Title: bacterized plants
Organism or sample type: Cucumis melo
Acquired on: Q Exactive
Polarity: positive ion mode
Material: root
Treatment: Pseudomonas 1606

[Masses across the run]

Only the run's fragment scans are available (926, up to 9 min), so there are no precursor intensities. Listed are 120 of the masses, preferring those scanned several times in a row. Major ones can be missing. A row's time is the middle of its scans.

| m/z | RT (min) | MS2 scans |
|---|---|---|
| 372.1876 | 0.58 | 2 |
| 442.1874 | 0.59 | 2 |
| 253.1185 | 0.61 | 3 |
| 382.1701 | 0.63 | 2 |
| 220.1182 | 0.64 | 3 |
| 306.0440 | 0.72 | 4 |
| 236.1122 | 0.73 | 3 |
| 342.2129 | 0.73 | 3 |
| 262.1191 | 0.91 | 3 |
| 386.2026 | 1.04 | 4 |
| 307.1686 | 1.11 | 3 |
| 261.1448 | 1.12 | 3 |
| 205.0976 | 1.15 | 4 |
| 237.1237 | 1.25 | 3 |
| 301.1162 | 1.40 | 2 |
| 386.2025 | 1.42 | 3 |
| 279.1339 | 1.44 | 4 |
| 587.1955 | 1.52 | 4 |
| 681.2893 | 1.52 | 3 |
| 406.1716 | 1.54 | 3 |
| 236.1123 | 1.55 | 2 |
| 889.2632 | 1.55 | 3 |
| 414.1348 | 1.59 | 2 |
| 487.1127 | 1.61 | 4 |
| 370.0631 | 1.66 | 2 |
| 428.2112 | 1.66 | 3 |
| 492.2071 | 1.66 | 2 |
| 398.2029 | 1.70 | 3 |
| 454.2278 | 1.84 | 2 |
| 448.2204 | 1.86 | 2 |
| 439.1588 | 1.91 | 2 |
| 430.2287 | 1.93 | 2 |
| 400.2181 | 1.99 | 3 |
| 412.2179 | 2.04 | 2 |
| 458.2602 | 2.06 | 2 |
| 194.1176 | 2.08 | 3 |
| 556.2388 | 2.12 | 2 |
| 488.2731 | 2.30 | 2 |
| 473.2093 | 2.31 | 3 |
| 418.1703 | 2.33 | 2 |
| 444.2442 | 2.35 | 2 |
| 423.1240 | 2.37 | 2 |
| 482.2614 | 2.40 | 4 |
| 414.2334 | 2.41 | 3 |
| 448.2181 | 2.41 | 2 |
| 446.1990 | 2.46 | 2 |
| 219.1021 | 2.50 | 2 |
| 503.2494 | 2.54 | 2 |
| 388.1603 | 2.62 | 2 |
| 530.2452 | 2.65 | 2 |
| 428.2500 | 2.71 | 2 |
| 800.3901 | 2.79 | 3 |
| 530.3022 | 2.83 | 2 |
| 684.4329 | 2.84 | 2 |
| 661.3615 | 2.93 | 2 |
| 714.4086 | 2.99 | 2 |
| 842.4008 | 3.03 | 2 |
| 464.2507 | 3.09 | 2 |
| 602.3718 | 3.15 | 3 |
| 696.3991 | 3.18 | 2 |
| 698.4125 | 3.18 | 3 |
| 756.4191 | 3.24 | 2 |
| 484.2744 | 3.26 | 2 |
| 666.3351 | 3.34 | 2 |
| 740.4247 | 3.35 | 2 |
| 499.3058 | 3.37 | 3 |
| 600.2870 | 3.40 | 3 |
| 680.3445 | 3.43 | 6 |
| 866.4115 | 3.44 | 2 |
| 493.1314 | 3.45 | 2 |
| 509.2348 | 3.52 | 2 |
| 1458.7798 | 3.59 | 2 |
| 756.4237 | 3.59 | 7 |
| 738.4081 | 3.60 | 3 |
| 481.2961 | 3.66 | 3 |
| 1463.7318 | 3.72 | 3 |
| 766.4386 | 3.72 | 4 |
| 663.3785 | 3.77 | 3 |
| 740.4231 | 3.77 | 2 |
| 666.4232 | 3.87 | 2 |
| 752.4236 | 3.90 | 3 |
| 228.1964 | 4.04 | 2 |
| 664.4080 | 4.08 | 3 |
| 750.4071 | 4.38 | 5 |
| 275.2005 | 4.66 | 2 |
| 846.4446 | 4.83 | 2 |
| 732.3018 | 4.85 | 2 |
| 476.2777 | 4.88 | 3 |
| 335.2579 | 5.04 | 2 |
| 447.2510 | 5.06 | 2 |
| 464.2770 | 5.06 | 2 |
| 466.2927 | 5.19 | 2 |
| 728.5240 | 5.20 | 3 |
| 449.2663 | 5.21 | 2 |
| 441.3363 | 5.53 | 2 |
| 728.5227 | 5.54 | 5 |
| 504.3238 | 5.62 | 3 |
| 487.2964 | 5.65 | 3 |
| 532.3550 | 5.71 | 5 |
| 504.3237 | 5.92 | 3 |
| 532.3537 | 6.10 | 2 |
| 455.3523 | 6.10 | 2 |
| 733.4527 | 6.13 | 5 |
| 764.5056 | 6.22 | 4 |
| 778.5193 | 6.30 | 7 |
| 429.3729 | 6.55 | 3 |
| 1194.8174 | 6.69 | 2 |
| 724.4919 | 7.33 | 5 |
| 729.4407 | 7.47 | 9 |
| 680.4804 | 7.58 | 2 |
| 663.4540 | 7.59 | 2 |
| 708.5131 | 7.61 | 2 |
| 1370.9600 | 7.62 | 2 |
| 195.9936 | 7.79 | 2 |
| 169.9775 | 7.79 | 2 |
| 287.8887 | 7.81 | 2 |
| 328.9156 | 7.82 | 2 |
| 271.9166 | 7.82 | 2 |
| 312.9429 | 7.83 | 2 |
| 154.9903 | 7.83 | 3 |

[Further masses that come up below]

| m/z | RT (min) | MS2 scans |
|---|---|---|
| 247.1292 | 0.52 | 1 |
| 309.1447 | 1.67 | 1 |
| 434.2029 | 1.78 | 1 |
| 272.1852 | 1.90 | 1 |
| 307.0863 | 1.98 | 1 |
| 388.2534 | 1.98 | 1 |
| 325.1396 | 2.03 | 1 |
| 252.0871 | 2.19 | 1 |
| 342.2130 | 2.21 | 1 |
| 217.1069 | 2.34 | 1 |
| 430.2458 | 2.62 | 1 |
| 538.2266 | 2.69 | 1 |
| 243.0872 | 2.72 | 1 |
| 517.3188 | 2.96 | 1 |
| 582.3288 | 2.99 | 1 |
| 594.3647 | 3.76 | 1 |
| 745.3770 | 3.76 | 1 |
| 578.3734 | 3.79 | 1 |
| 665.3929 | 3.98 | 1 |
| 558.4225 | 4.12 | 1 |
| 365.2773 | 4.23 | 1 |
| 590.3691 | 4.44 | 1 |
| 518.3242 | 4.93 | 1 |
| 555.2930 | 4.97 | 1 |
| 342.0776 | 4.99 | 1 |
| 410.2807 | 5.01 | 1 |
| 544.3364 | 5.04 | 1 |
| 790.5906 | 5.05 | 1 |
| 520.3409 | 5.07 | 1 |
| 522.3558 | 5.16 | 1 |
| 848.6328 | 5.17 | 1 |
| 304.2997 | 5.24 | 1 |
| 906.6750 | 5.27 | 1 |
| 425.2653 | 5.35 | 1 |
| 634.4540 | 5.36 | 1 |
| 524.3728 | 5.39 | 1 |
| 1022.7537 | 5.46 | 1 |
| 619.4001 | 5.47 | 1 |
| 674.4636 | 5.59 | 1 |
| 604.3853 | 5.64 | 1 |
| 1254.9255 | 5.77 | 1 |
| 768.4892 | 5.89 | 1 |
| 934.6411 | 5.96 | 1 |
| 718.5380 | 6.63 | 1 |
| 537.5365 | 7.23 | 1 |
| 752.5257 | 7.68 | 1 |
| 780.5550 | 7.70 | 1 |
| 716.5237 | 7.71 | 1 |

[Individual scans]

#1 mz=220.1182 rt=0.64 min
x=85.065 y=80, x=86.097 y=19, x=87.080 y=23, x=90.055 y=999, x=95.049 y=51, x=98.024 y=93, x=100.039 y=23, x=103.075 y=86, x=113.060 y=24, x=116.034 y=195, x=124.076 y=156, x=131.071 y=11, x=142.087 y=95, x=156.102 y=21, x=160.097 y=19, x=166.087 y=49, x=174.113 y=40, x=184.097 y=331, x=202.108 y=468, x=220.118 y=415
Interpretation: Neutral formula C9H17NO5 ([M+H]+); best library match pantothenic acid, SMILES CC(C)(CO)C(O)C(=O)NCCC(=O)O.
Assigned peaks:
- 220.118 = C9H18NO5+ (precursor)
- 202.108 = C9H16NO4+ (H2O lost)
- 184.097 = C9H14NO3+ (2 H2O lost)
- 174.113 = C8H16NO3+ (CH2O2 lost)
- 166.087 = C9H12NO2+ (3 H2O lost)
- 160.097 = C7H14NO3+ (C2H4O2 lost)
- 156.102 = C8H14NO2+ (CH2O2 + H2O lost)
- 142.087 = C7H12NO2+ (C2H6O3 lost)
- 131.071 = C6H11O3+ (C3H7NO2 lost)
- 124.076 = C7H10NO+
- 116.034 = C4H6NO3+
- 113.060 = C6H9O2+
- 103.075 = C5H11O2+
- 100.039 = C4H6NO2+
- 98.024 = C4H4NO2+
- 95.049 = C6H7O+
- 90.055 = C3H8NO2+
- 87.080 = C5H11O+
- 86.097 = C5H12N+
- 85.065 = C5H9O+

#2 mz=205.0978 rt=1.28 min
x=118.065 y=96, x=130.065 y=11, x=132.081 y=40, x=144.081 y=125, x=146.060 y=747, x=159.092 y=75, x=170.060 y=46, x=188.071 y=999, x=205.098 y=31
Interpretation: Level 2: Tryptophan | C11H12N2O2 | [M+H]+ | NC(Cc1c[nH]c2ccccc12)C(=O)O Alternative with the same formula: O=C(O)CNCc1c[nH]c2ccccc12.
Assigned peaks:
- 205.098 = C11H13N2O2+ (precursor)
- 188.071 = C11H10NO2+ (NH3 lost)
- 170.060 = C11H8NO+ (H2O + NH3 lost)
- 159.092 = C10H11N2+ (CH2O2 lost)
- 146.060 = C9H8NO+ (C2H5NO lost)
- 144.081 = C10H10N+ (CH3NO2 lost)
- 132.081 = C9H10N+ (C2H3NO2 lost)
- 130.065 = C9H8N+ (C2H5NO2 lost)
- 118.065 = C8H8N+ (C3H5NO2 lost)

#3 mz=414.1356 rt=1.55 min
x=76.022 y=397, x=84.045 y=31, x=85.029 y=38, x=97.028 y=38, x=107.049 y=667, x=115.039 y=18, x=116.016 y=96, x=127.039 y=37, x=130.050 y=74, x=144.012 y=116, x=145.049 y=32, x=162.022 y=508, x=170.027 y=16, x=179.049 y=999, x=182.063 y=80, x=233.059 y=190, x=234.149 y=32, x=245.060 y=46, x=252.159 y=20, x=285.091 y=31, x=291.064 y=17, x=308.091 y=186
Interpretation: Tentatively S-(4-Hydroxybenzyl)glutathione, NC(CCC(=O)NC(CSCc1ccc(O)cc1)C(=O)NCC(=O)O)C(=O)O or a related isomer (C17H23N3O7S, [M+H]+). Confidence 0.65.
Assigned peaks:
- 308.091 = C10H18N3O6S+
- 245.060 = C9H13N2O4S+
- 182.063 = C9H12NOS+
- 162.022 = C5H8NO3S+
- 144.012 = C5H6NO2S+
- 130.050 = C5H8NO3+
- 116.016 = C4H6NOS+
- 107.049 = C7H7O+
- 76.022 = C2H6NS+
Possible structures for C17H23N3O7S [M+H]+ (probability):
- 0.17 S-(4-Hydroxybenzyl)glutathione, NC(CCC(=O)NC(CSCc1ccc(O)cc1)C(=O)NCC(=O)O)C(=O)O
- 0.03 NC(CCC(=O)NC(CSCc1ccccc1O)C(=O)NCC(=O)O)C(=O)O
- 0.80 none of these

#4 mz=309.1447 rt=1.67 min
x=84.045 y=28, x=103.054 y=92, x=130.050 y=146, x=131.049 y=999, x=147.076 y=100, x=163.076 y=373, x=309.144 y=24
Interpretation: Level 2: C15H20N2O5 | [M+H]+ | COc1cc(C=CCNC(CCC(N)=O)C(=O)O)ccc1O.
Assigned peaks:
- 309.144 = C15H21N2O5+ (precursor)
- 163.076 = C10H11O2+
- 147.076 = C5H11N2O3+
- 131.049 = C9H7O+
- 130.050 = C5H8NO3+
- 103.054 = C8H7+
- 84.045 = C4H6NO+

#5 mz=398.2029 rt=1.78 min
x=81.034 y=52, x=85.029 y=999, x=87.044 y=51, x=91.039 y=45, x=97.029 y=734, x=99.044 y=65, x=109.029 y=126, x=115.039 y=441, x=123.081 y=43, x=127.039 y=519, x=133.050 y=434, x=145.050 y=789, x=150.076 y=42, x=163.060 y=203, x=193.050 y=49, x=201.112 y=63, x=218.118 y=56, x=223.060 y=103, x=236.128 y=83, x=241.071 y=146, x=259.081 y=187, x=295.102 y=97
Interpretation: Tentatively C=C(C)CCOC1OC(COC2OCC(O)C(O)C2O)C(O)C(O)C1O or a related isomer (C16H28O10, [M+NH4]+). Confidence 0.52.
Assigned peaks:
- 295.102 = C11H19O9+
- 236.128 = C13H18NO3+
- 218.118 = C13H16NO2+
- 201.112 = C10H17O4+
- 193.050 = C10H9O4+
- 163.060 = C6H11O5+
- 150.076 = C5H12NO4+
- 145.050 = C6H9O4+
- 133.050 = C5H9O4+
- 127.039 = C6H7O3+
- 123.081 = C8H11O+
- 115.039 = C5H7O3+
- 109.029 = C6H5O2+
- 99.044 = C5H7O2+
- 97.029 = C5H5O2+
- 91.039 = C3H7O3+
- 87.044 = C4H7O2+
- 85.029 = C4H5O2+
- 81.034 = C5H5O+
Possible structures for C16H28O10 [M+NH4]+ (probability):
- 0.08 C=C(C)CCOC1OC(COC2OCC(O)C(O)C2O)C(O)C(O)C1O
- 0.05 C=C(C)CCOC1OC(COC2OC(CO)C(O)C2O)C(O)C(O)C1O
- 0.05 CCC=CCOC1OC(COC2OCC(O)C(O)C2O)C(O)C(O)C1O
- 0.82 none of these

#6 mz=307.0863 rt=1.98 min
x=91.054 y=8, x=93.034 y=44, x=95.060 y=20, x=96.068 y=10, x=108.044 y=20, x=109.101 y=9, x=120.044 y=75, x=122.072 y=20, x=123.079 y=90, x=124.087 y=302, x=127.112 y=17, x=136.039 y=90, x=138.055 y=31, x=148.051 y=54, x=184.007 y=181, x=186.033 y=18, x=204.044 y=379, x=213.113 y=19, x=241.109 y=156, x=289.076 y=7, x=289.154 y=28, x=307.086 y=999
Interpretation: Likely Cc1cc(C)nc(NS(=O)(=O)c2ccc(NC=O)cc2)n1 (C13H14N4O3S, [M+H]+). Confidence 0.73.
Assigned peaks:
- 307.086 = C13H15N4O3S+ (precursor)
- 241.109 = C13H13N4O+ (H2O2S lost)
- 213.113 = C12H13N4+ (CH2O3S lost)
- 204.044 = C6H10N3O3S+
- 186.033 = C6H8N3O2S+
- 184.007 = C7H6NO3S+
- 148.051 = C7H6N3O+
- 138.055 = C7H8NO2+
- 136.039 = C7H6NO2+
- 124.087 = C6H10N3+
- 123.079 = C6H9N3+•
- 122.072 = C6H8N3+
- 120.044 = C7H6NO+
- 108.044 = C6H6NO+
- 95.060 = C5H7N2+
- 93.034 = C6H5O+
Possible structures for C13H14N4O3S [M+H]+ (probability):
- 0.73 Cc1cc(C)nc(NS(=O)(=O)c2ccc(NC=O)cc2)n1
- 0.27 none of these

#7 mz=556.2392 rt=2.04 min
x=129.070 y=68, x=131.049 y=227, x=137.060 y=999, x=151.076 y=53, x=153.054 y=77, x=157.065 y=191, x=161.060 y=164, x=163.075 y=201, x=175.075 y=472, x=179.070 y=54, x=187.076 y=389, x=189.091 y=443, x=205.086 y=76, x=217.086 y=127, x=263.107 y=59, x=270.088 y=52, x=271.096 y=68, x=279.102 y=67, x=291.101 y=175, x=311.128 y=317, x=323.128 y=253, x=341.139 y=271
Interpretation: C26H34O12, [M+NH4]+, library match (level 2). SMILES COc1cc(C(O)C2COC(c3ccc(OC4OC(CO)C(O)C(O)C4O)c(OC)c3)C2CO)ccc1O Ambiguous: Olivil 4'-O-glucoside (COc1cc(C2OCC(O)(Cc3ccc(OC4OC(CO)C(O)C(O)C4O)c(OC)c3)C2CO)ccc1O) fits too.
Assigned peaks:
- 291.101 = C19H15O3+
- 279.102 = C18H15O3+
- 271.096 = C16H15O4+
- 263.107 = C18H15O2+
- 217.086 = C13H13O3+
- 205.086 = C12H13O3+
- 189.091 = C12H13O2+
- 187.076 = C12H11O2+
- 175.075 = C11H11O2+
- 163.075 = C10H11O2+
- 161.060 = C10H9O2+
- 157.065 = C11H9O+
- 153.054 = C8H9O3+
- 137.060 = C8H9O2+
- 131.049 = C9H7O+
- 129.070 = C10H9+

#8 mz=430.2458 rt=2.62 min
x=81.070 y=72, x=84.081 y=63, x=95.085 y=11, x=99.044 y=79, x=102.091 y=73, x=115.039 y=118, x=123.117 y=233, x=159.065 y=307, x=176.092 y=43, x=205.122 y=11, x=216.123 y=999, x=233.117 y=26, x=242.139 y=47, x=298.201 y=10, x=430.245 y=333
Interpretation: Likely COC(=O)CCC(=O)OCCN1C(C)(C)CC(OC(=O)CCC(=O)OC)CC1(C)C (C21H35NO8, [M+H]+). Confidence 0.78. Likely class: Carboxylic acids and derivatives.
Assigned peaks:
- 430.245 = C21H36NO8+ (precursor)
- 242.139 = C12H20NO4+
- 216.123 = C10H18NO4+
- 176.092 = C7H14NO4+
- 159.065 = C7H11O4+
- 123.117 = C9H15+
- 115.039 = C5H7O3+
- 102.091 = C5H12NO+
- 99.044 = C5H7O2+
- 84.081 = C5H10N+ tetrahydropyridinium (piperidine type)
- 81.070 = C6H9+
Possible structures for C21H35NO8 [M+H]+ (probability):
- 0.78 COC(=O)CCC(=O)OCCN1C(C)(C)CC(OC(=O)CCC(=O)OC)CC1(C)C
- 0.22 none of these

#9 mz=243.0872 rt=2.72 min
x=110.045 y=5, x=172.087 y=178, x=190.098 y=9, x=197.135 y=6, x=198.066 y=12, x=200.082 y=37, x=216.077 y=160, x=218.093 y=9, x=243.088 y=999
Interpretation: Putatively lumichrome (C12H10N4O2, [M+H]+): Cc1cc2nc3nc(O)nc(O)c3nc2cc1C No standard was run, so an isomer is possible.
Assigned peaks:
- 243.088 = C12H11N4O2+ (precursor)
- 216.077 = C11H10N3O2+ (HCN lost)
- 200.082 = C11H10N3O+ (HNCO lost)
- 198.066 = C11H8N3O+ (CH3NO lost)
- 172.087 = C10H10N3+ (C2HNO2 lost)

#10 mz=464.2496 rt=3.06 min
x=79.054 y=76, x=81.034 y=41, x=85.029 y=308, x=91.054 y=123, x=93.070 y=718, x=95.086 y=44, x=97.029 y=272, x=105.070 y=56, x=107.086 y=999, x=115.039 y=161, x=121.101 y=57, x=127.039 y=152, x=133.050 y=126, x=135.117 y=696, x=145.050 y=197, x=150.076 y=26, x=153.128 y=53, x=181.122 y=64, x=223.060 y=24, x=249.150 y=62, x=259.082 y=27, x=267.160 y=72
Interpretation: Level 3: C21H34O10 | [M+NH4]+ | CC1(C)C2CC=C(COC3OC(COC4OCC(O)(CO)C4O)C(O)C(O)C3O)C1C2 or isomer Ambiguous: [(1S,5R)-6,6-Dimethylbicyclo[3.1.1]hept-2-en-2-yl]methyl 6-O-alpha-L-arabinopyranosyl-beta-D-glucopyranoside (CC1(C)C2CC=C(COC3OC(COC4OCC(O)C(O)C4O)C(O)C(O)C3O)C1C2) fits too.
Assigned peaks:
- 267.160 = C15H23O4+
- 259.082 = C11H15O7+
- 153.128 = C10H17O+
- 150.076 = C5H12NO4+
- 145.050 = C6H9O4+
- 135.117 = C10H15+
- 133.050 = C5H9O4+
- 127.039 = C6H7O3+
- 115.039 = C5H7O3+
- 107.086 = C8H11+
- 105.070 = C8H9+
- 97.029 = C5H5O2+
- 95.086 = C7H11+
- 93.070 = C7H9+
- 91.054 = C7H7+
- 85.029 = C4H5O2+
- 79.054 = C6H7+

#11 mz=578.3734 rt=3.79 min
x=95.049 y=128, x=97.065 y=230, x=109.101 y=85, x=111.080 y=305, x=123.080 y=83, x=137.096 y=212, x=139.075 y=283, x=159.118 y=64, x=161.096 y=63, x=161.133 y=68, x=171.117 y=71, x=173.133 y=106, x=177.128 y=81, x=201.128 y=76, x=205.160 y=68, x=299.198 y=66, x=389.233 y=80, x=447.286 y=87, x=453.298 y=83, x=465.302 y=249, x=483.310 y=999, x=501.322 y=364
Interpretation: Level 3: C32H48O8 | [M+NH4]+ | Cucurbitacin q1 or isomer | CC(=O)OC(C)(C)C=CC(=O)C(C)(O)C1C(O)CC2(C)C3CC=C4C(CC(O)C(O)C4(C)C)C3(C)C(=O)CC12C.
Assigned peaks:
- 501.322 = C30H45O6+ (C2H7NO2 lost)
- 483.310 = C30H43O5+
- 465.302 = C30H41O4+
- 173.133 = C13H17+
- 171.117 = C13H15+
- 161.096 = C11H13O+
- 159.118 = C12H15+
- 139.075 = C8H11O2+
- 137.096 = C9H13O+
- 123.080 = C8H11O+
- 111.080 = C7H11O+
- 109.101 = C8H13+
- 97.065 = C6H9O+
- 95.049 = C6H7O+

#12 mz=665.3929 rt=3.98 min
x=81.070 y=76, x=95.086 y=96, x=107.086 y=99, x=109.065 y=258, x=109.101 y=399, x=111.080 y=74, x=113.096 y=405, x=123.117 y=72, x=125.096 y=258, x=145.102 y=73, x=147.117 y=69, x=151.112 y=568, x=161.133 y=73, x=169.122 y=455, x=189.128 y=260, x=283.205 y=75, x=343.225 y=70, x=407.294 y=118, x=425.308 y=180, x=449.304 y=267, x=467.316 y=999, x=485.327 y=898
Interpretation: Tentatively C=C(C)CCC(=O)C(C)(O)C1C(O)CC2(C)C3CC=C4C(CC(O)C(OC5OC(CO)C(O)C(O)C5O)C4(C)C)C3(C)C(=O)CC12C or a related isomer (C36H56O11, [M+H]+). Confidence 0.51.
Assigned peaks:
- 485.327 = C30H45O5+
- 467.316 = C30H43O4+
- 407.294 = C28H39O2+
- 343.225 = C22H31O3+
- 283.205 = C20H27O+
- 189.128 = C13H17O+
- 169.122 = C10H17O2+
- 161.133 = C12H17+
- 151.112 = C10H15O+
- 147.117 = C11H15+
- 145.102 = C11H13+
- 125.096 = C8H13O+
- 123.117 = C9H15+
- 113.096 = C7H13O+
- 111.080 = C7H11O+
- 109.101 = C8H13+
- 109.065 = C7H9O+
- 107.086 = C8H11+
- 95.086 = C7H11+
- 81.070 = C6H9+

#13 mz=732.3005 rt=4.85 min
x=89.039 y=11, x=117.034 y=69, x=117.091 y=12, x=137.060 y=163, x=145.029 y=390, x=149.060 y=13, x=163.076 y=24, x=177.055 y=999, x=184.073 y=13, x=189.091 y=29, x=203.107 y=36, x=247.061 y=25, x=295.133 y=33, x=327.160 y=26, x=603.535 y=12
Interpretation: [M+NH4]+ of C40H42O12; best candidate, uncertain: COc1cc(C=CC(=O)OCC(Cc2ccc(O)c(OC)c2)C(COC(=O)C=Cc2ccc(O)c(OC)c2)Cc2ccc(O)c(OC)c2)ccc1O. Confidence 0.65. Likely class: Dibenzylbutane lignans.
Assigned peaks:
- 177.055 = C10H9O3+
- 145.029 = C9H5O2+
- 137.060 = C8H9O2+
- 117.034 = C8H5O+
Possible structures for C40H42O12 [M+NH4]+ (probability):
- 0.65 COc1cc(C=CC(=O)OCC(Cc2ccc(O)c(OC)c2)C(COC(=O)C=Cc2ccc(O)c(OC)c2)Cc2ccc(O)c(OC)c2)ccc1O
- 0.07 COc1ccc(C=CC(=O)OCC(Cc2ccc(O)c(OC)c2)C(COC(=O)C=Cc2ccc(O)c(OC)c2)Cc2ccc(O)c(OC)c2)cc1O
- 0.28 none of these

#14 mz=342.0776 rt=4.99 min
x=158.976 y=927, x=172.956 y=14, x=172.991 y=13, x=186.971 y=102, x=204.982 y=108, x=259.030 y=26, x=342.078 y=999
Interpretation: Best structure, with high confidence: Propiconazole, CCCC1COC(Cn2cncn2)(c2ccc(Cl)cc2Cl)O1 (C15H17Cl2N3O2, [M+H]+). Confidence 0.95.
Assigned peaks:
- 342.078 = C15H18Cl2N3O2+ (precursor)
- 204.982 = C8H7Cl2O2+
- 186.971 = C8H5Cl2O+
- 158.976 = C7H5Cl2+
Possible structures for C15H17Cl2N3O2 [M+H]+ (probability):
- 0.95 Propiconazole, CCCC1COC(Cn2cncn2)(c2ccc(Cl)cc2Cl)O1
- 0.05 none of these

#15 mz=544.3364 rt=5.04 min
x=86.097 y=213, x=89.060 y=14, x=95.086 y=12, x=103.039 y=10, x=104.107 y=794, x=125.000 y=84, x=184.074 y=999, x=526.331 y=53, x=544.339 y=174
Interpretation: Tentatively the lipid LPC 20:4 (C28H50NO7P, [M+H]+). Confidence 0.62.
Assigned peaks:
- 544.339 = C28H51NO7P+ (precursor)
- 526.331 = C28H49NO6P+ (H2O lost)
- 184.074 = C5H15NO4P+
- 125.000 = C2H6O4P+
- 104.107 = C5H14NO+
- 86.097 = C5H12N+

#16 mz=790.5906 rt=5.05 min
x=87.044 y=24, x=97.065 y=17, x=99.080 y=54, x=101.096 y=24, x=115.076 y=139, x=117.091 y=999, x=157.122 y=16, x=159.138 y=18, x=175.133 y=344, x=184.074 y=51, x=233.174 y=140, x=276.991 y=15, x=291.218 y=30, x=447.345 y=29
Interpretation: Likely CC(O)COC(C)COC(C)COC(C)COC(C)COC(C)COC(C)COC(C)COC(C)COC(C)COC(C)COC(C)COC(C)CO (C39H80O14, [M+NH4]+). Confidence 0.76.
Assigned peaks:
- 233.174 = C12H25O4+
- 175.133 = C9H19O3+
- 117.091 = C6H13O2+
- 115.076 = C6H11O2+
- 99.080 = C6H11O+
Possible structures for C39H80O14 [M+NH4]+ (probability):
- 0.76 CC(O)COC(C)COC(C)COC(C)COC(C)COC(C)COC(C)COC(C)COC(C)COC(C)COC(C)COC(C)COC(C)CO
- 0.24 none of these

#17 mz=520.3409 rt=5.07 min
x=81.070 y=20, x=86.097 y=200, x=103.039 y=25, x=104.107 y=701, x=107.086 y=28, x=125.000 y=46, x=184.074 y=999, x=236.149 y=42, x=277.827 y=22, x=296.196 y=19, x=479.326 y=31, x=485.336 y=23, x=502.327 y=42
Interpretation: [M+H]+ of LPC 18:2, C26H50NO7P (rule-based lipid annotation).
Assigned peaks:
- 502.327 = C26H49NO6P+ (H2O lost)
- 184.074 = C5H15NO4P+
- 125.000 = C2H6O4P+
- 104.107 = C5H14NO+
- 86.097 = C5H12N+

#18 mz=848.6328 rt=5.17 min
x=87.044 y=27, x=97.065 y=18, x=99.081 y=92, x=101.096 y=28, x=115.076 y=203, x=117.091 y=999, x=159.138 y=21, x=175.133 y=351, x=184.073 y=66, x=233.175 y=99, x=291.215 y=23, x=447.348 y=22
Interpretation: Likely CC(O)COC(C)COC(C)COC(C)COC(C)COC(C)COC(C)COC(C)COC(C)COC(C)COC(C)COC(C)COC(C)COC(C)CO (C42H86O15, [M+NH4]+). Confidence 0.78.
Assigned peaks:
- 233.175 = C12H25O4+
- 175.133 = C9H19O3+
- 117.091 = C6H13O2+
- 115.076 = C6H11O2+
- 99.081 = C6H11O+
Possible structures for C42H86O15 [M+NH4]+ (probability):
- 0.78 CC(O)COC(C)COC(C)COC(C)COC(C)COC(C)COC(C)COC(C)COC(C)COC(C)COC(C)COC(C)COC(C)COC(C)CO
- 0.22 none of these

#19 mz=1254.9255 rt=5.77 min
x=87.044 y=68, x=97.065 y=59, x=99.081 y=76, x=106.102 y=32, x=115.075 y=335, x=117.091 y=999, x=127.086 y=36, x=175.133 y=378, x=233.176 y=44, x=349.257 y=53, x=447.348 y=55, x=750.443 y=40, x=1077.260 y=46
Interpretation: Likely CC(O)COC(C)COC(C)COC(C)COC(C)COC(C)COC(C)COC(C)COC(C)COC(C)COC(C)COC(C)COC(C)COC(C)COC(C)COC(C)COC(C)COC(C)COC(C)COC(C)COC(C)CO (C63H128O22, [M+NH4]+). Confidence 0.76.
Assigned peaks:
- 447.348 = C28H47O4+
- 349.257 = C18H37O6+
- 233.176 = C12H25O4+
- 175.133 = C9H19O3+
- 117.091 = C6H13O2+
- 115.075 = C6H11O2+
- 99.081 = C6H11O+
- 97.065 = C6H9O+
- 87.044 = C4H7O2+
Possible structures for C63H128O22 [M+NH4]+ (probability):
- 0.76 CC(O)COC(C)COC(C)COC(C)COC(C)COC(C)COC(C)COC(C)COC(C)COC(C)COC(C)COC(C)COC(C)COC(C)COC(C)COC(C)COC(C)COC(C)COC(C)COC(C)COC(C)CO
- 0.24 none of these

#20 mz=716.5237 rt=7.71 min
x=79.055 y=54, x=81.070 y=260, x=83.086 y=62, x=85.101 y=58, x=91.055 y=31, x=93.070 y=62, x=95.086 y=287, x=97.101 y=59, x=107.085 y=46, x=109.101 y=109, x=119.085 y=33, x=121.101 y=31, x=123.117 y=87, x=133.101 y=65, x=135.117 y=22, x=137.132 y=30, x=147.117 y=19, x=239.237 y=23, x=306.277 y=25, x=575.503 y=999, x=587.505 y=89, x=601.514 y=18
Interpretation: Lipid: PE 34:2 (C39H74NO8P, [M+H]+). Sum composition; the individual chains are not resolved.
Assigned peaks:
- 587.505 = C38H67O4+
- 575.503 = C37H67O4+
- 133.101 = C10H13+
- 123.117 = C9H15+
- 109.101 = C8H13+
- 107.085 = C8H11+
- 97.101 = C7H13+
- 95.086 = C7H11+
- 93.070 = C7H9+
- 85.101 = C6H13+
- 83.086 = C6H11+
- 81.070 = C6H9+
- 79.055 = C6H7+

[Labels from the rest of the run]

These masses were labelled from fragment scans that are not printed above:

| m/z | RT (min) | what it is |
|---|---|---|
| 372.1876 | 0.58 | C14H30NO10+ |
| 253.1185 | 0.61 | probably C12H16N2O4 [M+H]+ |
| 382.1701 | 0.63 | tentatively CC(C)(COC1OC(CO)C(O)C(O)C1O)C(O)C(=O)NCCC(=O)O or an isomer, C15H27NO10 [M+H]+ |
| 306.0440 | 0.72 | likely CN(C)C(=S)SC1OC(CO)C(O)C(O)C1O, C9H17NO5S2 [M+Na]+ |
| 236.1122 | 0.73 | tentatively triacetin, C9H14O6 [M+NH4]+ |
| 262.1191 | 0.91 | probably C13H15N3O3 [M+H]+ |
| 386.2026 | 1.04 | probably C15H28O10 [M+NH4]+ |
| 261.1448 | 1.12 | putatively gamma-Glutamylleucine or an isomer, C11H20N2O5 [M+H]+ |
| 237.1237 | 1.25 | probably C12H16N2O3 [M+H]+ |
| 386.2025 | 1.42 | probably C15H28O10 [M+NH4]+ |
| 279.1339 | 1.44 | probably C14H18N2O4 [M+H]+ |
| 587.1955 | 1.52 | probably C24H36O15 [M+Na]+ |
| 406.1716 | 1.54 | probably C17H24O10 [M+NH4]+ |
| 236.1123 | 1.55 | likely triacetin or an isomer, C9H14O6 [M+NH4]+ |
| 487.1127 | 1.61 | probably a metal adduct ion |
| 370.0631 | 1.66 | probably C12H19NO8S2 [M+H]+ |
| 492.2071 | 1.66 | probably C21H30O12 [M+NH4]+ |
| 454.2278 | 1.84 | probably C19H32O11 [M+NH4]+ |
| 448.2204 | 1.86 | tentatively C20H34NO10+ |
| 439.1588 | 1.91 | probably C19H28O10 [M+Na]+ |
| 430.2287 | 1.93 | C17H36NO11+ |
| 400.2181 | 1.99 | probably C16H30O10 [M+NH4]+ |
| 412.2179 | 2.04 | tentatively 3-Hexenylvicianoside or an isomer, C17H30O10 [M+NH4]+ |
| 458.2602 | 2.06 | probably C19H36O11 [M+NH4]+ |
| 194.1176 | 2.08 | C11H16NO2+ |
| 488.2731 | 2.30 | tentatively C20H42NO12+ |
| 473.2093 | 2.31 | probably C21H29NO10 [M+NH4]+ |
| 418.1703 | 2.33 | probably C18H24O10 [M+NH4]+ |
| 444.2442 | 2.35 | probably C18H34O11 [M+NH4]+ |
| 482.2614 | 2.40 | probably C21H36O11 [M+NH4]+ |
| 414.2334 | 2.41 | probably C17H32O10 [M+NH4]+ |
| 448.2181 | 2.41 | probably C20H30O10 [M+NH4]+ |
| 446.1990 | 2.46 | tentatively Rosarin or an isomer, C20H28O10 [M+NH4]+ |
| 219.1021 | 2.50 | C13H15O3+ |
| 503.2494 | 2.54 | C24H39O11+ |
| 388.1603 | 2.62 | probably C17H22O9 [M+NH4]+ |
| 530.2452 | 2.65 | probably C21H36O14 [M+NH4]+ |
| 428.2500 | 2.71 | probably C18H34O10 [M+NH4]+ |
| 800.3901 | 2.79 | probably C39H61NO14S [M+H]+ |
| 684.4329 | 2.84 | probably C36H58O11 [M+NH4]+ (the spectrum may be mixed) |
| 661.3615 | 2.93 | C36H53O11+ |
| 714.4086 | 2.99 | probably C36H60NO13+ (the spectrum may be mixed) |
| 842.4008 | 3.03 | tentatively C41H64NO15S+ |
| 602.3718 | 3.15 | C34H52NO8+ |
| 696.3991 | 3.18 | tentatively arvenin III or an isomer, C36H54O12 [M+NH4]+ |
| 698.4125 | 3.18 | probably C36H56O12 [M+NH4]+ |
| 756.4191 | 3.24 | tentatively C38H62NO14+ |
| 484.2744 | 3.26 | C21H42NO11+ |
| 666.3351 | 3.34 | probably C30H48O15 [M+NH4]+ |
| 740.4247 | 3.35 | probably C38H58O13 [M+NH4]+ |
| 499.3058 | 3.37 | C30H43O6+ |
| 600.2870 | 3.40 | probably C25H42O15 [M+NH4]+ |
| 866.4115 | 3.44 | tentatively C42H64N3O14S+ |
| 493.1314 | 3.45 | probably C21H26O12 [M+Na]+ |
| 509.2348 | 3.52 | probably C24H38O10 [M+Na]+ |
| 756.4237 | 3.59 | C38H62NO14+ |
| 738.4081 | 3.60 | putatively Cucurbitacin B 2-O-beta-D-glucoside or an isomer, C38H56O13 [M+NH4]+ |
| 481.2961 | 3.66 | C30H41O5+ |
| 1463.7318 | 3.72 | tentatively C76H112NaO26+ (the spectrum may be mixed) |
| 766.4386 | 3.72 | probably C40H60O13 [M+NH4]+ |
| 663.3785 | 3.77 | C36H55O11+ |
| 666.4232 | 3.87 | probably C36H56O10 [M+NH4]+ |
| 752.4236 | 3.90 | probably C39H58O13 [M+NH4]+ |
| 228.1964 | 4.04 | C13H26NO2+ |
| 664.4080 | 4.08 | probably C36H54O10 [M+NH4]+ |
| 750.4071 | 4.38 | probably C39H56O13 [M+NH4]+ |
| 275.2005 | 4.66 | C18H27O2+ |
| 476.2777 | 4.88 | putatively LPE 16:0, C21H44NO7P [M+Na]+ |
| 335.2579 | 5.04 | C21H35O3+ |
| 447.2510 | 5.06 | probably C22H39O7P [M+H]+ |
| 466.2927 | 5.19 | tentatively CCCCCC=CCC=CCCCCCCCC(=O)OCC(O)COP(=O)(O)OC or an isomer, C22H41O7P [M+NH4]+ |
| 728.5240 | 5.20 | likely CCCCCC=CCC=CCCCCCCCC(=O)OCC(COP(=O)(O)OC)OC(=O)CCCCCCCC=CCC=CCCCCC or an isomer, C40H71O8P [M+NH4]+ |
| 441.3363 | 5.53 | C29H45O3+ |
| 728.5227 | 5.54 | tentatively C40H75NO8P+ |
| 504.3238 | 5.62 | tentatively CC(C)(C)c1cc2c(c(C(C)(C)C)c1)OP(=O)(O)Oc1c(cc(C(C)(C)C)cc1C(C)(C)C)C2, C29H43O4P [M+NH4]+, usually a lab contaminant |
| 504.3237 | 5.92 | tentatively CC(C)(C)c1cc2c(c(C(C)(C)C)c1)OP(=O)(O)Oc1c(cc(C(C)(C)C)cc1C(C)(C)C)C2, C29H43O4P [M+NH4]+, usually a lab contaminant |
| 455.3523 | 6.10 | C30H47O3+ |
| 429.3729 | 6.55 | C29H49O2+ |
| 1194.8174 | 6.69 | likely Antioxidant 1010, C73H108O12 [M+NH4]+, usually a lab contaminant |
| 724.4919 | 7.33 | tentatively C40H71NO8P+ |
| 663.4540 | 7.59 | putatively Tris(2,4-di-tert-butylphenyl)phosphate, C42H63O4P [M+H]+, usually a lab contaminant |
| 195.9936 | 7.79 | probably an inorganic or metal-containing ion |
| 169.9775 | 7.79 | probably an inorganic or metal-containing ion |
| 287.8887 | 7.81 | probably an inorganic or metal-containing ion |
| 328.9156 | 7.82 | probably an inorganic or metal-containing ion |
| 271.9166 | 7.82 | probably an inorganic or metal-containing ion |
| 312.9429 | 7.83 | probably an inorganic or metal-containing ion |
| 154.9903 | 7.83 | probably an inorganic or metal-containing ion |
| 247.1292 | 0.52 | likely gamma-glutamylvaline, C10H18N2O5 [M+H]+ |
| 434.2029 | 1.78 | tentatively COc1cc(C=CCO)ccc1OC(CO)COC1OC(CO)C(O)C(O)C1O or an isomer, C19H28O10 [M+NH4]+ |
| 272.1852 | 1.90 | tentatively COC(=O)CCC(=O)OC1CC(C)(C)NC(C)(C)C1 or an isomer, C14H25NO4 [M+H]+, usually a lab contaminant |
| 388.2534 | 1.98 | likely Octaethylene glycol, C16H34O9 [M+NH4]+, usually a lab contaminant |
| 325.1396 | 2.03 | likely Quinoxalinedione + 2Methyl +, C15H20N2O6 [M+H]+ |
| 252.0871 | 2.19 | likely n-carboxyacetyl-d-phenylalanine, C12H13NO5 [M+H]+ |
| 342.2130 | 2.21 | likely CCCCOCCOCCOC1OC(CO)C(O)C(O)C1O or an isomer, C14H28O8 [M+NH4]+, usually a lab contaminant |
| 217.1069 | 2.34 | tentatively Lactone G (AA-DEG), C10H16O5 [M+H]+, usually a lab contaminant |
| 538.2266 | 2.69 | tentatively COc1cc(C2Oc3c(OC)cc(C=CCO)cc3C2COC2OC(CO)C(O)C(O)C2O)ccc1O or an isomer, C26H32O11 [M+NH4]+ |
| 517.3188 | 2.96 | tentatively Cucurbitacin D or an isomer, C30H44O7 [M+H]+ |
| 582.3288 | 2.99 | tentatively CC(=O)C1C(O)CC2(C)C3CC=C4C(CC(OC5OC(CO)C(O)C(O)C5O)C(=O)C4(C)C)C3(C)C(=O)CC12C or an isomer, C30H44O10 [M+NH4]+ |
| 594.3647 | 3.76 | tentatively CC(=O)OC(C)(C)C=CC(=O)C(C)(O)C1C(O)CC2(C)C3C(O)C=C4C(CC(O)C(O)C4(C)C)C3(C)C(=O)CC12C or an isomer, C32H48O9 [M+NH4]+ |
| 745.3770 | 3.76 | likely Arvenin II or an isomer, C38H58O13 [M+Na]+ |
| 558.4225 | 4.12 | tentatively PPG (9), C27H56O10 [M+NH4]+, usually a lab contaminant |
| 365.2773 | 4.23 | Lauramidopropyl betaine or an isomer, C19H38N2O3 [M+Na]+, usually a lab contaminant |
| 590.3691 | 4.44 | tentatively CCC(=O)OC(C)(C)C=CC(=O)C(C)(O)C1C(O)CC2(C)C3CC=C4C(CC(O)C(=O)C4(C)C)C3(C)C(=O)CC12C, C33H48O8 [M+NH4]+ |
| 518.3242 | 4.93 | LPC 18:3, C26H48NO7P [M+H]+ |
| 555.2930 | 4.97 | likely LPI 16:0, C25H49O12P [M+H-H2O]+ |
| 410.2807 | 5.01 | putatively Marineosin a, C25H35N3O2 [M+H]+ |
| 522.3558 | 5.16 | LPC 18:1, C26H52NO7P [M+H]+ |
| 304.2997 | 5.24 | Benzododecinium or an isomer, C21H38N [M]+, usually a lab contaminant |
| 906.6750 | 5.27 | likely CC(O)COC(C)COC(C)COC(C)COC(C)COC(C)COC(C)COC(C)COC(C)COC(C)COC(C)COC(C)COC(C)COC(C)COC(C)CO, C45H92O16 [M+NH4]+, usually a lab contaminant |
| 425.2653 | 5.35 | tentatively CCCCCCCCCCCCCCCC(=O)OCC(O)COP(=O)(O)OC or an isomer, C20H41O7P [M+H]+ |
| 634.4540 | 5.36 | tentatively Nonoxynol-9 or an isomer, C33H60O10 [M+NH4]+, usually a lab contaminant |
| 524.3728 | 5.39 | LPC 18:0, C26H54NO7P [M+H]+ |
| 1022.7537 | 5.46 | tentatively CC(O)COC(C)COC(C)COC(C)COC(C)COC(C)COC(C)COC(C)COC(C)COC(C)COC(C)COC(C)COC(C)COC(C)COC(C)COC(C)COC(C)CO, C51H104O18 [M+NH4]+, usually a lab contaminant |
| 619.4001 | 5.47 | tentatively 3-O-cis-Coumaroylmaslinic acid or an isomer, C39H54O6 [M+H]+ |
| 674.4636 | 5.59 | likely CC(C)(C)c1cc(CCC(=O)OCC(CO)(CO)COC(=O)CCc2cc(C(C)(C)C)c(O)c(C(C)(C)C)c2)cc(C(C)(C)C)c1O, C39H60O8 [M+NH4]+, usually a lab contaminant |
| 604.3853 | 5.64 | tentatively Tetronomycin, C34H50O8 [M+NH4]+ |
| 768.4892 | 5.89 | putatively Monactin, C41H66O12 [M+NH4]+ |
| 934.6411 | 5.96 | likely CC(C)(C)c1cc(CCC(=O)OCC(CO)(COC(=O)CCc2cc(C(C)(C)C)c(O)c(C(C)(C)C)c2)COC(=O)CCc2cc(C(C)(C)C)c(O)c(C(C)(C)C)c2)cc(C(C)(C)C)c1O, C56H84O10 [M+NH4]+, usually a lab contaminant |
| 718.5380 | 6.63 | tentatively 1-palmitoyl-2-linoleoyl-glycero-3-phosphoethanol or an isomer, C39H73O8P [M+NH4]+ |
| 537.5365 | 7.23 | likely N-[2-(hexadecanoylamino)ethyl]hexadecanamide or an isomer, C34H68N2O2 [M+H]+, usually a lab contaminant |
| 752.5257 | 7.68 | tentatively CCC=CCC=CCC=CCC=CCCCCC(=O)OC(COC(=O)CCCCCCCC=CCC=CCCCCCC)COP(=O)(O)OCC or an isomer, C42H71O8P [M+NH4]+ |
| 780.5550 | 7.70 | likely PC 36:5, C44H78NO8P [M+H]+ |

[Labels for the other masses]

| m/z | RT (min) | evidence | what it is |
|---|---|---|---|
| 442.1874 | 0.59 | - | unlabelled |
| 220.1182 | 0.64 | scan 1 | putatively pantothenic acid, C9H17NO5 [M+H]+ |
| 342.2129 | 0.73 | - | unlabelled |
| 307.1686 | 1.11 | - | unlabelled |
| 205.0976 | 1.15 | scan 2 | putatively Tryptophan or an isomer, C11H12N2O2 [M+H]+ |
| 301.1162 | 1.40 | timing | probably [M+Na]+ of the molecule that gives 279.1339 (C14H18N2O4) |
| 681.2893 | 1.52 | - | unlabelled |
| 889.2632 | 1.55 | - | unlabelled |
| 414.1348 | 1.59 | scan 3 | tentatively S-(4-Hydroxybenzyl)glutathione or an isomer, C17H23N3O7S [M+H]+ |
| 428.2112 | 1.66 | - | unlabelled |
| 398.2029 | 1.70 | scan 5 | tentatively C=C(C)CCOC1OC(COC2OCC(O)C(O)C2O)C(O)C(O)C1O or an isomer, C16H28O10 [M+NH4]+ |
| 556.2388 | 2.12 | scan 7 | putatively COc1cc(C(O)C2COC(c3ccc(OC4OC(CO)C(O)C(O)C4O)c(OC)c3)C2CO)ccc1O or an isomer, C26H34O12 [M+NH4]+ |
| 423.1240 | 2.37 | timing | probably [M+Na]+ of the molecule that gives 418.1703 (C18H24O10) |
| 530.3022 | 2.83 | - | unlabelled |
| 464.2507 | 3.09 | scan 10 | tentatively CC1(C)C2CC=C(COC3OC(COC4OCC(O)(CO)C4O)C(O)C(O)C3O)C1C2 or an isomer, C21H34O10 [M+NH4]+ |
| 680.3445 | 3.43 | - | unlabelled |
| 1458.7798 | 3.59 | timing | probably [2M+NH4]+ of the molecule that gives 738.4081 (putatively Cucurbitacin B 2-O-beta-D-glucoside or an isomer) |
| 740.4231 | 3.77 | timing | probably [M+NH4]+ of the molecule that gives 745.3770 (likely Arvenin II or an isomer) |
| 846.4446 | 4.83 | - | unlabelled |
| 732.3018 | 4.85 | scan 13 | tentatively COc1cc(C=CC(=O)OCC(Cc2ccc(O)c(OC)c2)C(COC(=O)C=Cc2ccc(O)c(OC)c2)Cc2ccc(O)c(OC)c2)ccc1O, C40H42O12 [M+NH4]+ |
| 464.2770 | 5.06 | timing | probably [M+NH4]+ of the molecule that gives 447.2510 (C22H39O7P) |
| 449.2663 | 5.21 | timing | probably [M+H]+ of the molecule that gives 466.2927 (tentatively CCCCCC=CCC=CCCCCCCCC(=O)OCC(O)COP(=O)(O)OC or an isomer) |
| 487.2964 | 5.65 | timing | probably [M+H]+ of the molecule that gives 504.3238 (C29H43O4P), usually a lab contaminant |
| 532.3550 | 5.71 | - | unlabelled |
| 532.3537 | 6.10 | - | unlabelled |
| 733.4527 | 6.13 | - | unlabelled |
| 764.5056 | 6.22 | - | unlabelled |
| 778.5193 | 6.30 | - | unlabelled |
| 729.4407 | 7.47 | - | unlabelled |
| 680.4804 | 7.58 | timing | probably [M+NH4]+ of the molecule that gives 663.4540 (putatively Tris(2,4-di-tert-butylphenyl)phosphate), usually a lab contaminant |
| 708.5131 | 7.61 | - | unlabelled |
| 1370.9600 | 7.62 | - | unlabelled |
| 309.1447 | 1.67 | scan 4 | putatively COc1cc(C=CCNC(CCC(N)=O)C(=O)O)ccc1O, C15H20N2O5 [M+H]+ |
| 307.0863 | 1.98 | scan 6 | likely Cc1cc(C)nc(NS(=O)(=O)c2ccc(NC=O)cc2)n1, C13H14N4O3S [M+H]+ |
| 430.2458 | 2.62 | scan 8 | likely COC(=O)CCC(=O)OCCN1C(C)(C)CC(OC(=O)CCC(=O)OC)CC1(C)C, C21H35NO8 [M+H]+, usually a lab contaminant |
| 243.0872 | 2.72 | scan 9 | putatively lumichrome, C12H10N4O2 [M+H]+ |
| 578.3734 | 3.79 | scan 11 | tentatively Cucurbitacin q1 or an isomer, C32H48O8 [M+NH4]+ |
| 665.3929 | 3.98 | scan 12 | tentatively C=C(C)CCC(=O)C(C)(O)C1C(O)CC2(C)C3CC=C4C(CC(O)C(OC5OC(CO)C(O)C(O)C5O)C4(C)C)C3(C)C(=O)CC12C or an isomer, C36H56O11 [M+H]+ |
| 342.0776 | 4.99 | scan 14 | Propiconazole, C15H17Cl2N3O2 [M+H]+ |
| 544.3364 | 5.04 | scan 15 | tentatively LPC 20:4, C28H50NO7P [M+H]+ |
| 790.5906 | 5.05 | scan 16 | likely CC(O)COC(C)COC(C)COC(C)COC(C)COC(C)COC(C)COC(C)COC(C)COC(C)COC(C)COC(C)COC(C)CO, C39H80O14 [M+NH4]+, usually a lab contaminant |
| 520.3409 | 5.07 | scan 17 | LPC 18:2, C26H50NO7P [M+H]+ |
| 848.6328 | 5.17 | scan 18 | likely CC(O)COC(C)COC(C)COC(C)COC(C)COC(C)COC(C)COC(C)COC(C)COC(C)COC(C)COC(C)COC(C)COC(C)CO, C42H86O15 [M+NH4]+, usually a lab contaminant |
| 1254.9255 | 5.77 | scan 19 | likely CC(O)COC(C)COC(C)COC(C)COC(C)COC(C)COC(C)COC(C)COC(C)COC(C)COC(C)COC(C)COC(C)COC(C)COC(C)COC(C)COC(C)COC(C)COC(C)COC(C)COC(C)CO, C63H128O22 [M+NH4]+, usually a lab contaminant |
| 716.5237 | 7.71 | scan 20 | PE 34:2, C39H74NO8P [M+H]+ |

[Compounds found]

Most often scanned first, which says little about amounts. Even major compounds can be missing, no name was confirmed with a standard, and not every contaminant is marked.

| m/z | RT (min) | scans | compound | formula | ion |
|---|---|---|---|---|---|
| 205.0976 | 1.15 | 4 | putatively Tryptophan or an isomer | C11H12N2O2 | [M+H]+ |
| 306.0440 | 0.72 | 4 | likely CN(C)C(=S)SC1OC(CO)C(O)C(O)C1O | C9H17NO5S2 | [M+Na]+ |
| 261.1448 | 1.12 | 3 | putatively gamma-Glutamylleucine or an isomer | C11H20N2O5 | [M+H]+ |
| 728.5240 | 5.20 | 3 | likely CCCCCC=CCC=CCCCCCCCC(=O)OCC(COP(=O)(O)OC)OC(=O)CCCCCCCC=CCC=CCCCCC or an isomer | C40H71O8P | [M+NH4]+ |
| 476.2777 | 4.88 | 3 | putatively LPE 16:0 | C21H44NO7P | [M+Na]+ |
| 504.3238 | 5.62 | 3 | tentatively CC(C)(C)c1cc2c(c(C(C)(C)C)c1)OP(=O)(O)Oc1c(cc(C(C)(C)C)cc1C(C)(C)C)C2, usually a lab contaminant | C29H43O4P | [M+NH4]+ |
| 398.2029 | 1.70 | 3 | tentatively C=C(C)CCOC1OC(COC2OCC(O)C(O)C2O)C(O)C(O)C1O or an isomer | C16H28O10 | [M+NH4]+ |
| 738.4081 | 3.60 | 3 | putatively Cucurbitacin B 2-O-beta-D-glucoside or an isomer | C38H56O13 | [M+NH4]+ |
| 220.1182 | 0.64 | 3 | putatively pantothenic acid | C9H17NO5 | [M+H]+ |
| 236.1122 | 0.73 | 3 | tentatively triacetin | C9H14O6 | [M+NH4]+ |
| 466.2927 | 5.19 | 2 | tentatively CCCCCC=CCC=CCCCCCCCC(=O)OCC(O)COP(=O)(O)OC or an isomer | C22H41O7P | [M+NH4]+ |
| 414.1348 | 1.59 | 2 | tentatively S-(4-Hydroxybenzyl)glutathione or an isomer | C17H23N3O7S | [M+H]+ |
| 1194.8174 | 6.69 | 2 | likely Antioxidant 1010, usually a lab contaminant | C73H108O12 | [M+NH4]+ |
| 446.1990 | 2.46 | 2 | tentatively Rosarin or an isomer | C20H28O10 | [M+NH4]+ |
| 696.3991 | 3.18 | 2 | tentatively arvenin III or an isomer | C36H54O12 | [M+NH4]+ |
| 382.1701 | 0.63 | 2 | tentatively CC(C)(COC1OC(CO)C(O)C(O)C1O)C(O)C(=O)NCCC(=O)O or an isomer | C15H27NO10 | [M+H]+ |
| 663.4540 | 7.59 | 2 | putatively Tris(2,4-di-tert-butylphenyl)phosphate, usually a lab contaminant | C42H63O4P | [M+H]+ |
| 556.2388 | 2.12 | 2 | putatively COc1cc(C(O)C2COC(c3ccc(OC4OC(CO)C(O)C(O)C4O)c(OC)c3)C2CO)ccc1O or an isomer | C26H34O12 | [M+NH4]+ |
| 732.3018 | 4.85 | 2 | tentatively COc1cc(C=CC(=O)OCC(Cc2ccc(O)c(OC)c2)C(COC(=O)C=Cc2ccc(O)c(OC)c2)Cc2ccc(O)c(OC)c2)ccc1O | C40H42O12 | [M+NH4]+ |
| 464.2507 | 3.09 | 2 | tentatively CC1(C)C2CC=C(COC3OC(COC4OCC(O)(CO)C4O)C(O)C(O)C3O)C1C2 or an isomer | C21H34O10 | [M+NH4]+ |
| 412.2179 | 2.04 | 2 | tentatively 3-Hexenylvicianoside or an isomer | C17H30O10 | [M+NH4]+ |
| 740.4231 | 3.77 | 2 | likely Arvenin II or an isomer | C38H58O13 | probably [M+NH4]+ |
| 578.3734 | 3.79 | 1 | tentatively Cucurbitacin q1 or an isomer | C32H48O8 | [M+NH4]+ |
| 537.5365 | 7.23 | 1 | likely N-[2-(hexadecanoylamino)ethyl]hexadecanamide or an isomer, usually a lab contaminant | C34H68N2O2 | [M+H]+ |
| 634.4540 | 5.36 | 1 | tentatively Nonoxynol-9 or an isomer, usually a lab contaminant | C33H60O10 | [M+NH4]+ |
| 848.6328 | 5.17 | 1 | likely CC(O)COC(C)COC(C)COC(C)COC(C)COC(C)COC(C)COC(C)COC(C)COC(C)COC(C)COC(C)COC(C)COC(C)CO, usually a lab contaminant | C42H86O15 | [M+NH4]+ |
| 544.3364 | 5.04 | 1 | tentatively LPC 20:4 | C28H50NO7P | [M+H]+ |
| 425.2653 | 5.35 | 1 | tentatively CCCCCCCCCCCCCCCC(=O)OCC(O)COP(=O)(O)OC or an isomer | C20H41O7P | [M+H]+ |
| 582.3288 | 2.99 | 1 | tentatively CC(=O)C1C(O)CC2(C)C3CC=C4C(CC(OC5OC(CO)C(O)C(O)C5O)C(=O)C4(C)C)C3(C)C(=O)CC12C or an isomer | C30H44O10 | [M+NH4]+ |
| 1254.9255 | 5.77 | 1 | likely CC(O)COC(C)COC(C)COC(C)COC(C)COC(C)COC(C)COC(C)COC(C)COC(C)COC(C)COC(C)COC(C)COC(C)COC(C)COC(C)COC(C)COC(C)COC(C)COC(C)COC(C)CO, usually a lab contaminant | C63H128O22 | [M+NH4]+ |
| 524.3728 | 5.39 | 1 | LPC 18:0 | C26H54NO7P | [M+H]+ |
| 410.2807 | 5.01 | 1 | putatively Marineosin a | C25H35N3O2 | [M+H]+ |
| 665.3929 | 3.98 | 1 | tentatively C=C(C)CCC(=O)C(C)(O)C1C(O)CC2(C)C3CC=C4C(CC(O)C(OC5OC(CO)C(O)C(O)C5O)C4(C)C)C3(C)C(=O)CC12C or an isomer | C36H56O11 | [M+H]+ |
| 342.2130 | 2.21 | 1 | likely CCCCOCCOCCOC1OC(CO)C(O)C(O)C1O or an isomer, usually a lab contaminant | C14H28O8 | [M+NH4]+ |
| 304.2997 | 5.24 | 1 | Benzododecinium or an isomer, usually a lab contaminant | C21H38N | [M]+ |
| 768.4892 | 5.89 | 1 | putatively Monactin | C41H66O12 | [M+NH4]+ |
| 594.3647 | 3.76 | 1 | tentatively CC(=O)OC(C)(C)C=CC(=O)C(C)(O)C1C(O)CC2(C)C3C(O)C=C4C(CC(O)C(O)C4(C)C)C3(C)C(=O)CC12C or an isomer | C32H48O9 | [M+NH4]+ |
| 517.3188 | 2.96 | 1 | tentatively Cucurbitacin D or an isomer | C30H44O7 | [M+H]+ |
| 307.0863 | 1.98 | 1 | likely Cc1cc(C)nc(NS(=O)(=O)c2ccc(NC=O)cc2)n1 | C13H14N4O3S | [M+H]+ |
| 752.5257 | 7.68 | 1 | tentatively CCC=CCC=CCC=CCC=CCCCCC(=O)OC(COC(=O)CCCCCCCC=CCC=CCCCCCC)COP(=O)(O)OCC or an isomer | C42H71O8P | [M+NH4]+ |
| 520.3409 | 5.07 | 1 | LPC 18:2 | C26H50NO7P | [M+H]+ |
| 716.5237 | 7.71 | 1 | PE 34:2 | C39H74NO8P | [M+H]+ |
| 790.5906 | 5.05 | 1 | likely CC(O)COC(C)COC(C)COC(C)COC(C)COC(C)COC(C)COC(C)COC(C)COC(C)COC(C)COC(C)COC(C)CO, usually a lab contaminant | C39H80O14 | [M+NH4]+ |
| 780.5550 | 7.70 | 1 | likely PC 36:5 | C44H78NO8P | [M+H]+ |
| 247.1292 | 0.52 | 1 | likely gamma-glutamylvaline | C10H18N2O5 | [M+H]+ |
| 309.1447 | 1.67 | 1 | putatively COc1cc(C=CCNC(CCC(N)=O)C(=O)O)ccc1O | C15H20N2O5 | [M+H]+ |
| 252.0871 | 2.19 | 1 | likely n-carboxyacetyl-d-phenylalanine | C12H13NO5 | [M+H]+ |
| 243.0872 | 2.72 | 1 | putatively lumichrome | C12H10N4O2 | [M+H]+ |
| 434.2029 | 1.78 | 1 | tentatively COc1cc(C=CCO)ccc1OC(CO)COC1OC(CO)C(O)C(O)C1O or an isomer | C19H28O10 | [M+NH4]+ |
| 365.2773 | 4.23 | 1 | Lauramidopropyl betaine or an isomer, usually a lab contaminant | C19H38N2O3 | [M+Na]+ |
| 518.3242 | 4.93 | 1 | LPC 18:3 | C26H48NO7P | [M+H]+ |
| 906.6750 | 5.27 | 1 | likely CC(O)COC(C)COC(C)COC(C)COC(C)COC(C)COC(C)COC(C)COC(C)COC(C)COC(C)COC(C)COC(C)COC(C)COC(C)CO, usually a lab contaminant | C45H92O16 | [M+NH4]+ |
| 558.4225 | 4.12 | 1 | tentatively PPG (9), usually a lab contaminant | C27H56O10 | [M+NH4]+ |
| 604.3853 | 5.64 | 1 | tentatively Tetronomycin | C34H50O8 | [M+NH4]+ |
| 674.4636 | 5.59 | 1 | likely CC(C)(C)c1cc(CCC(=O)OCC(CO)(CO)COC(=O)CCc2cc(C(C)(C)C)c(O)c(C(C)(C)C)c2)cc(C(C)(C)C)c1O, usually a lab contaminant | C39H60O8 | [M+NH4]+ |
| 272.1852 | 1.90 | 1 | tentatively COC(=O)CCC(=O)OC1CC(C)(C)NC(C)(C)C1 or an isomer, usually a lab contaminant | C14H25NO4 | [M+H]+ |
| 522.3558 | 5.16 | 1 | LPC 18:1 | C26H52NO7P | [M+H]+ |
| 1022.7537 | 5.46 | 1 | tentatively CC(O)COC(C)COC(C)COC(C)COC(C)COC(C)COC(C)COC(C)COC(C)COC(C)COC(C)COC(C)COC(C)COC(C)COC(C)COC(C)COC(C)CO, usually a lab contaminant | C51H104O18 | [M+NH4]+ |
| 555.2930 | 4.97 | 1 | likely LPI 16:0 | C25H49O12P | [M+H-H2O]+ |
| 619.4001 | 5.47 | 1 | tentatively 3-O-cis-Coumaroylmaslinic acid or an isomer | C39H54O6 | [M+H]+ |
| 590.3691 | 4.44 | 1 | tentatively CCC(=O)OC(C)(C)C=CC(=O)C(C)(O)C1C(O)CC2(C)C3CC=C4C(CC(O)C(=O)C4(C)C)C3(C)C(=O)CC12C | C33H48O8 | [M+NH4]+ |
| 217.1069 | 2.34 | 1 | tentatively Lactone G (AA-DEG), usually a lab contaminant | C10H16O5 | [M+H]+ |
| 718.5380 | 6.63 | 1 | tentatively 1-palmitoyl-2-linoleoyl-glycero-3-phosphoethanol or an isomer | C39H73O8P | [M+NH4]+ |
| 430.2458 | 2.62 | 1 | likely COC(=O)CCC(=O)OCCN1C(C)(C)CC(OC(=O)CCC(=O)OC)CC1(C)C, usually a lab contaminant | C21H35NO8 | [M+H]+ |
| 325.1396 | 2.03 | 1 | likely Quinoxalinedione + 2Methyl + | C15H20N2O6 | [M+H]+ |
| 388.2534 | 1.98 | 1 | likely Octaethylene glycol, usually a lab contaminant | C16H34O9 | [M+NH4]+ |
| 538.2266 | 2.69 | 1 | tentatively COc1cc(C2Oc3c(OC)cc(C=CCO)cc3C2COC2OC(CO)C(O)C(O)C2O)ccc1O or an isomer | C26H32O11 | [M+NH4]+ |
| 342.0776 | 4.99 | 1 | Propiconazole | C15H17Cl2N3O2 | [M+H]+ |
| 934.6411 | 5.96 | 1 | likely CC(C)(C)c1cc(CCC(=O)OCC(CO)(COC(=O)CCc2cc(C(C)(C)C)c(O)c(C(C)(C)C)c2)COC(=O)CCc2cc(C(C)(C)C)c(O)c(C(C)(C)C)c2)cc(C(C)(C)C)c1O, usually a lab contaminant | C56H84O10 | [M+NH4]+ |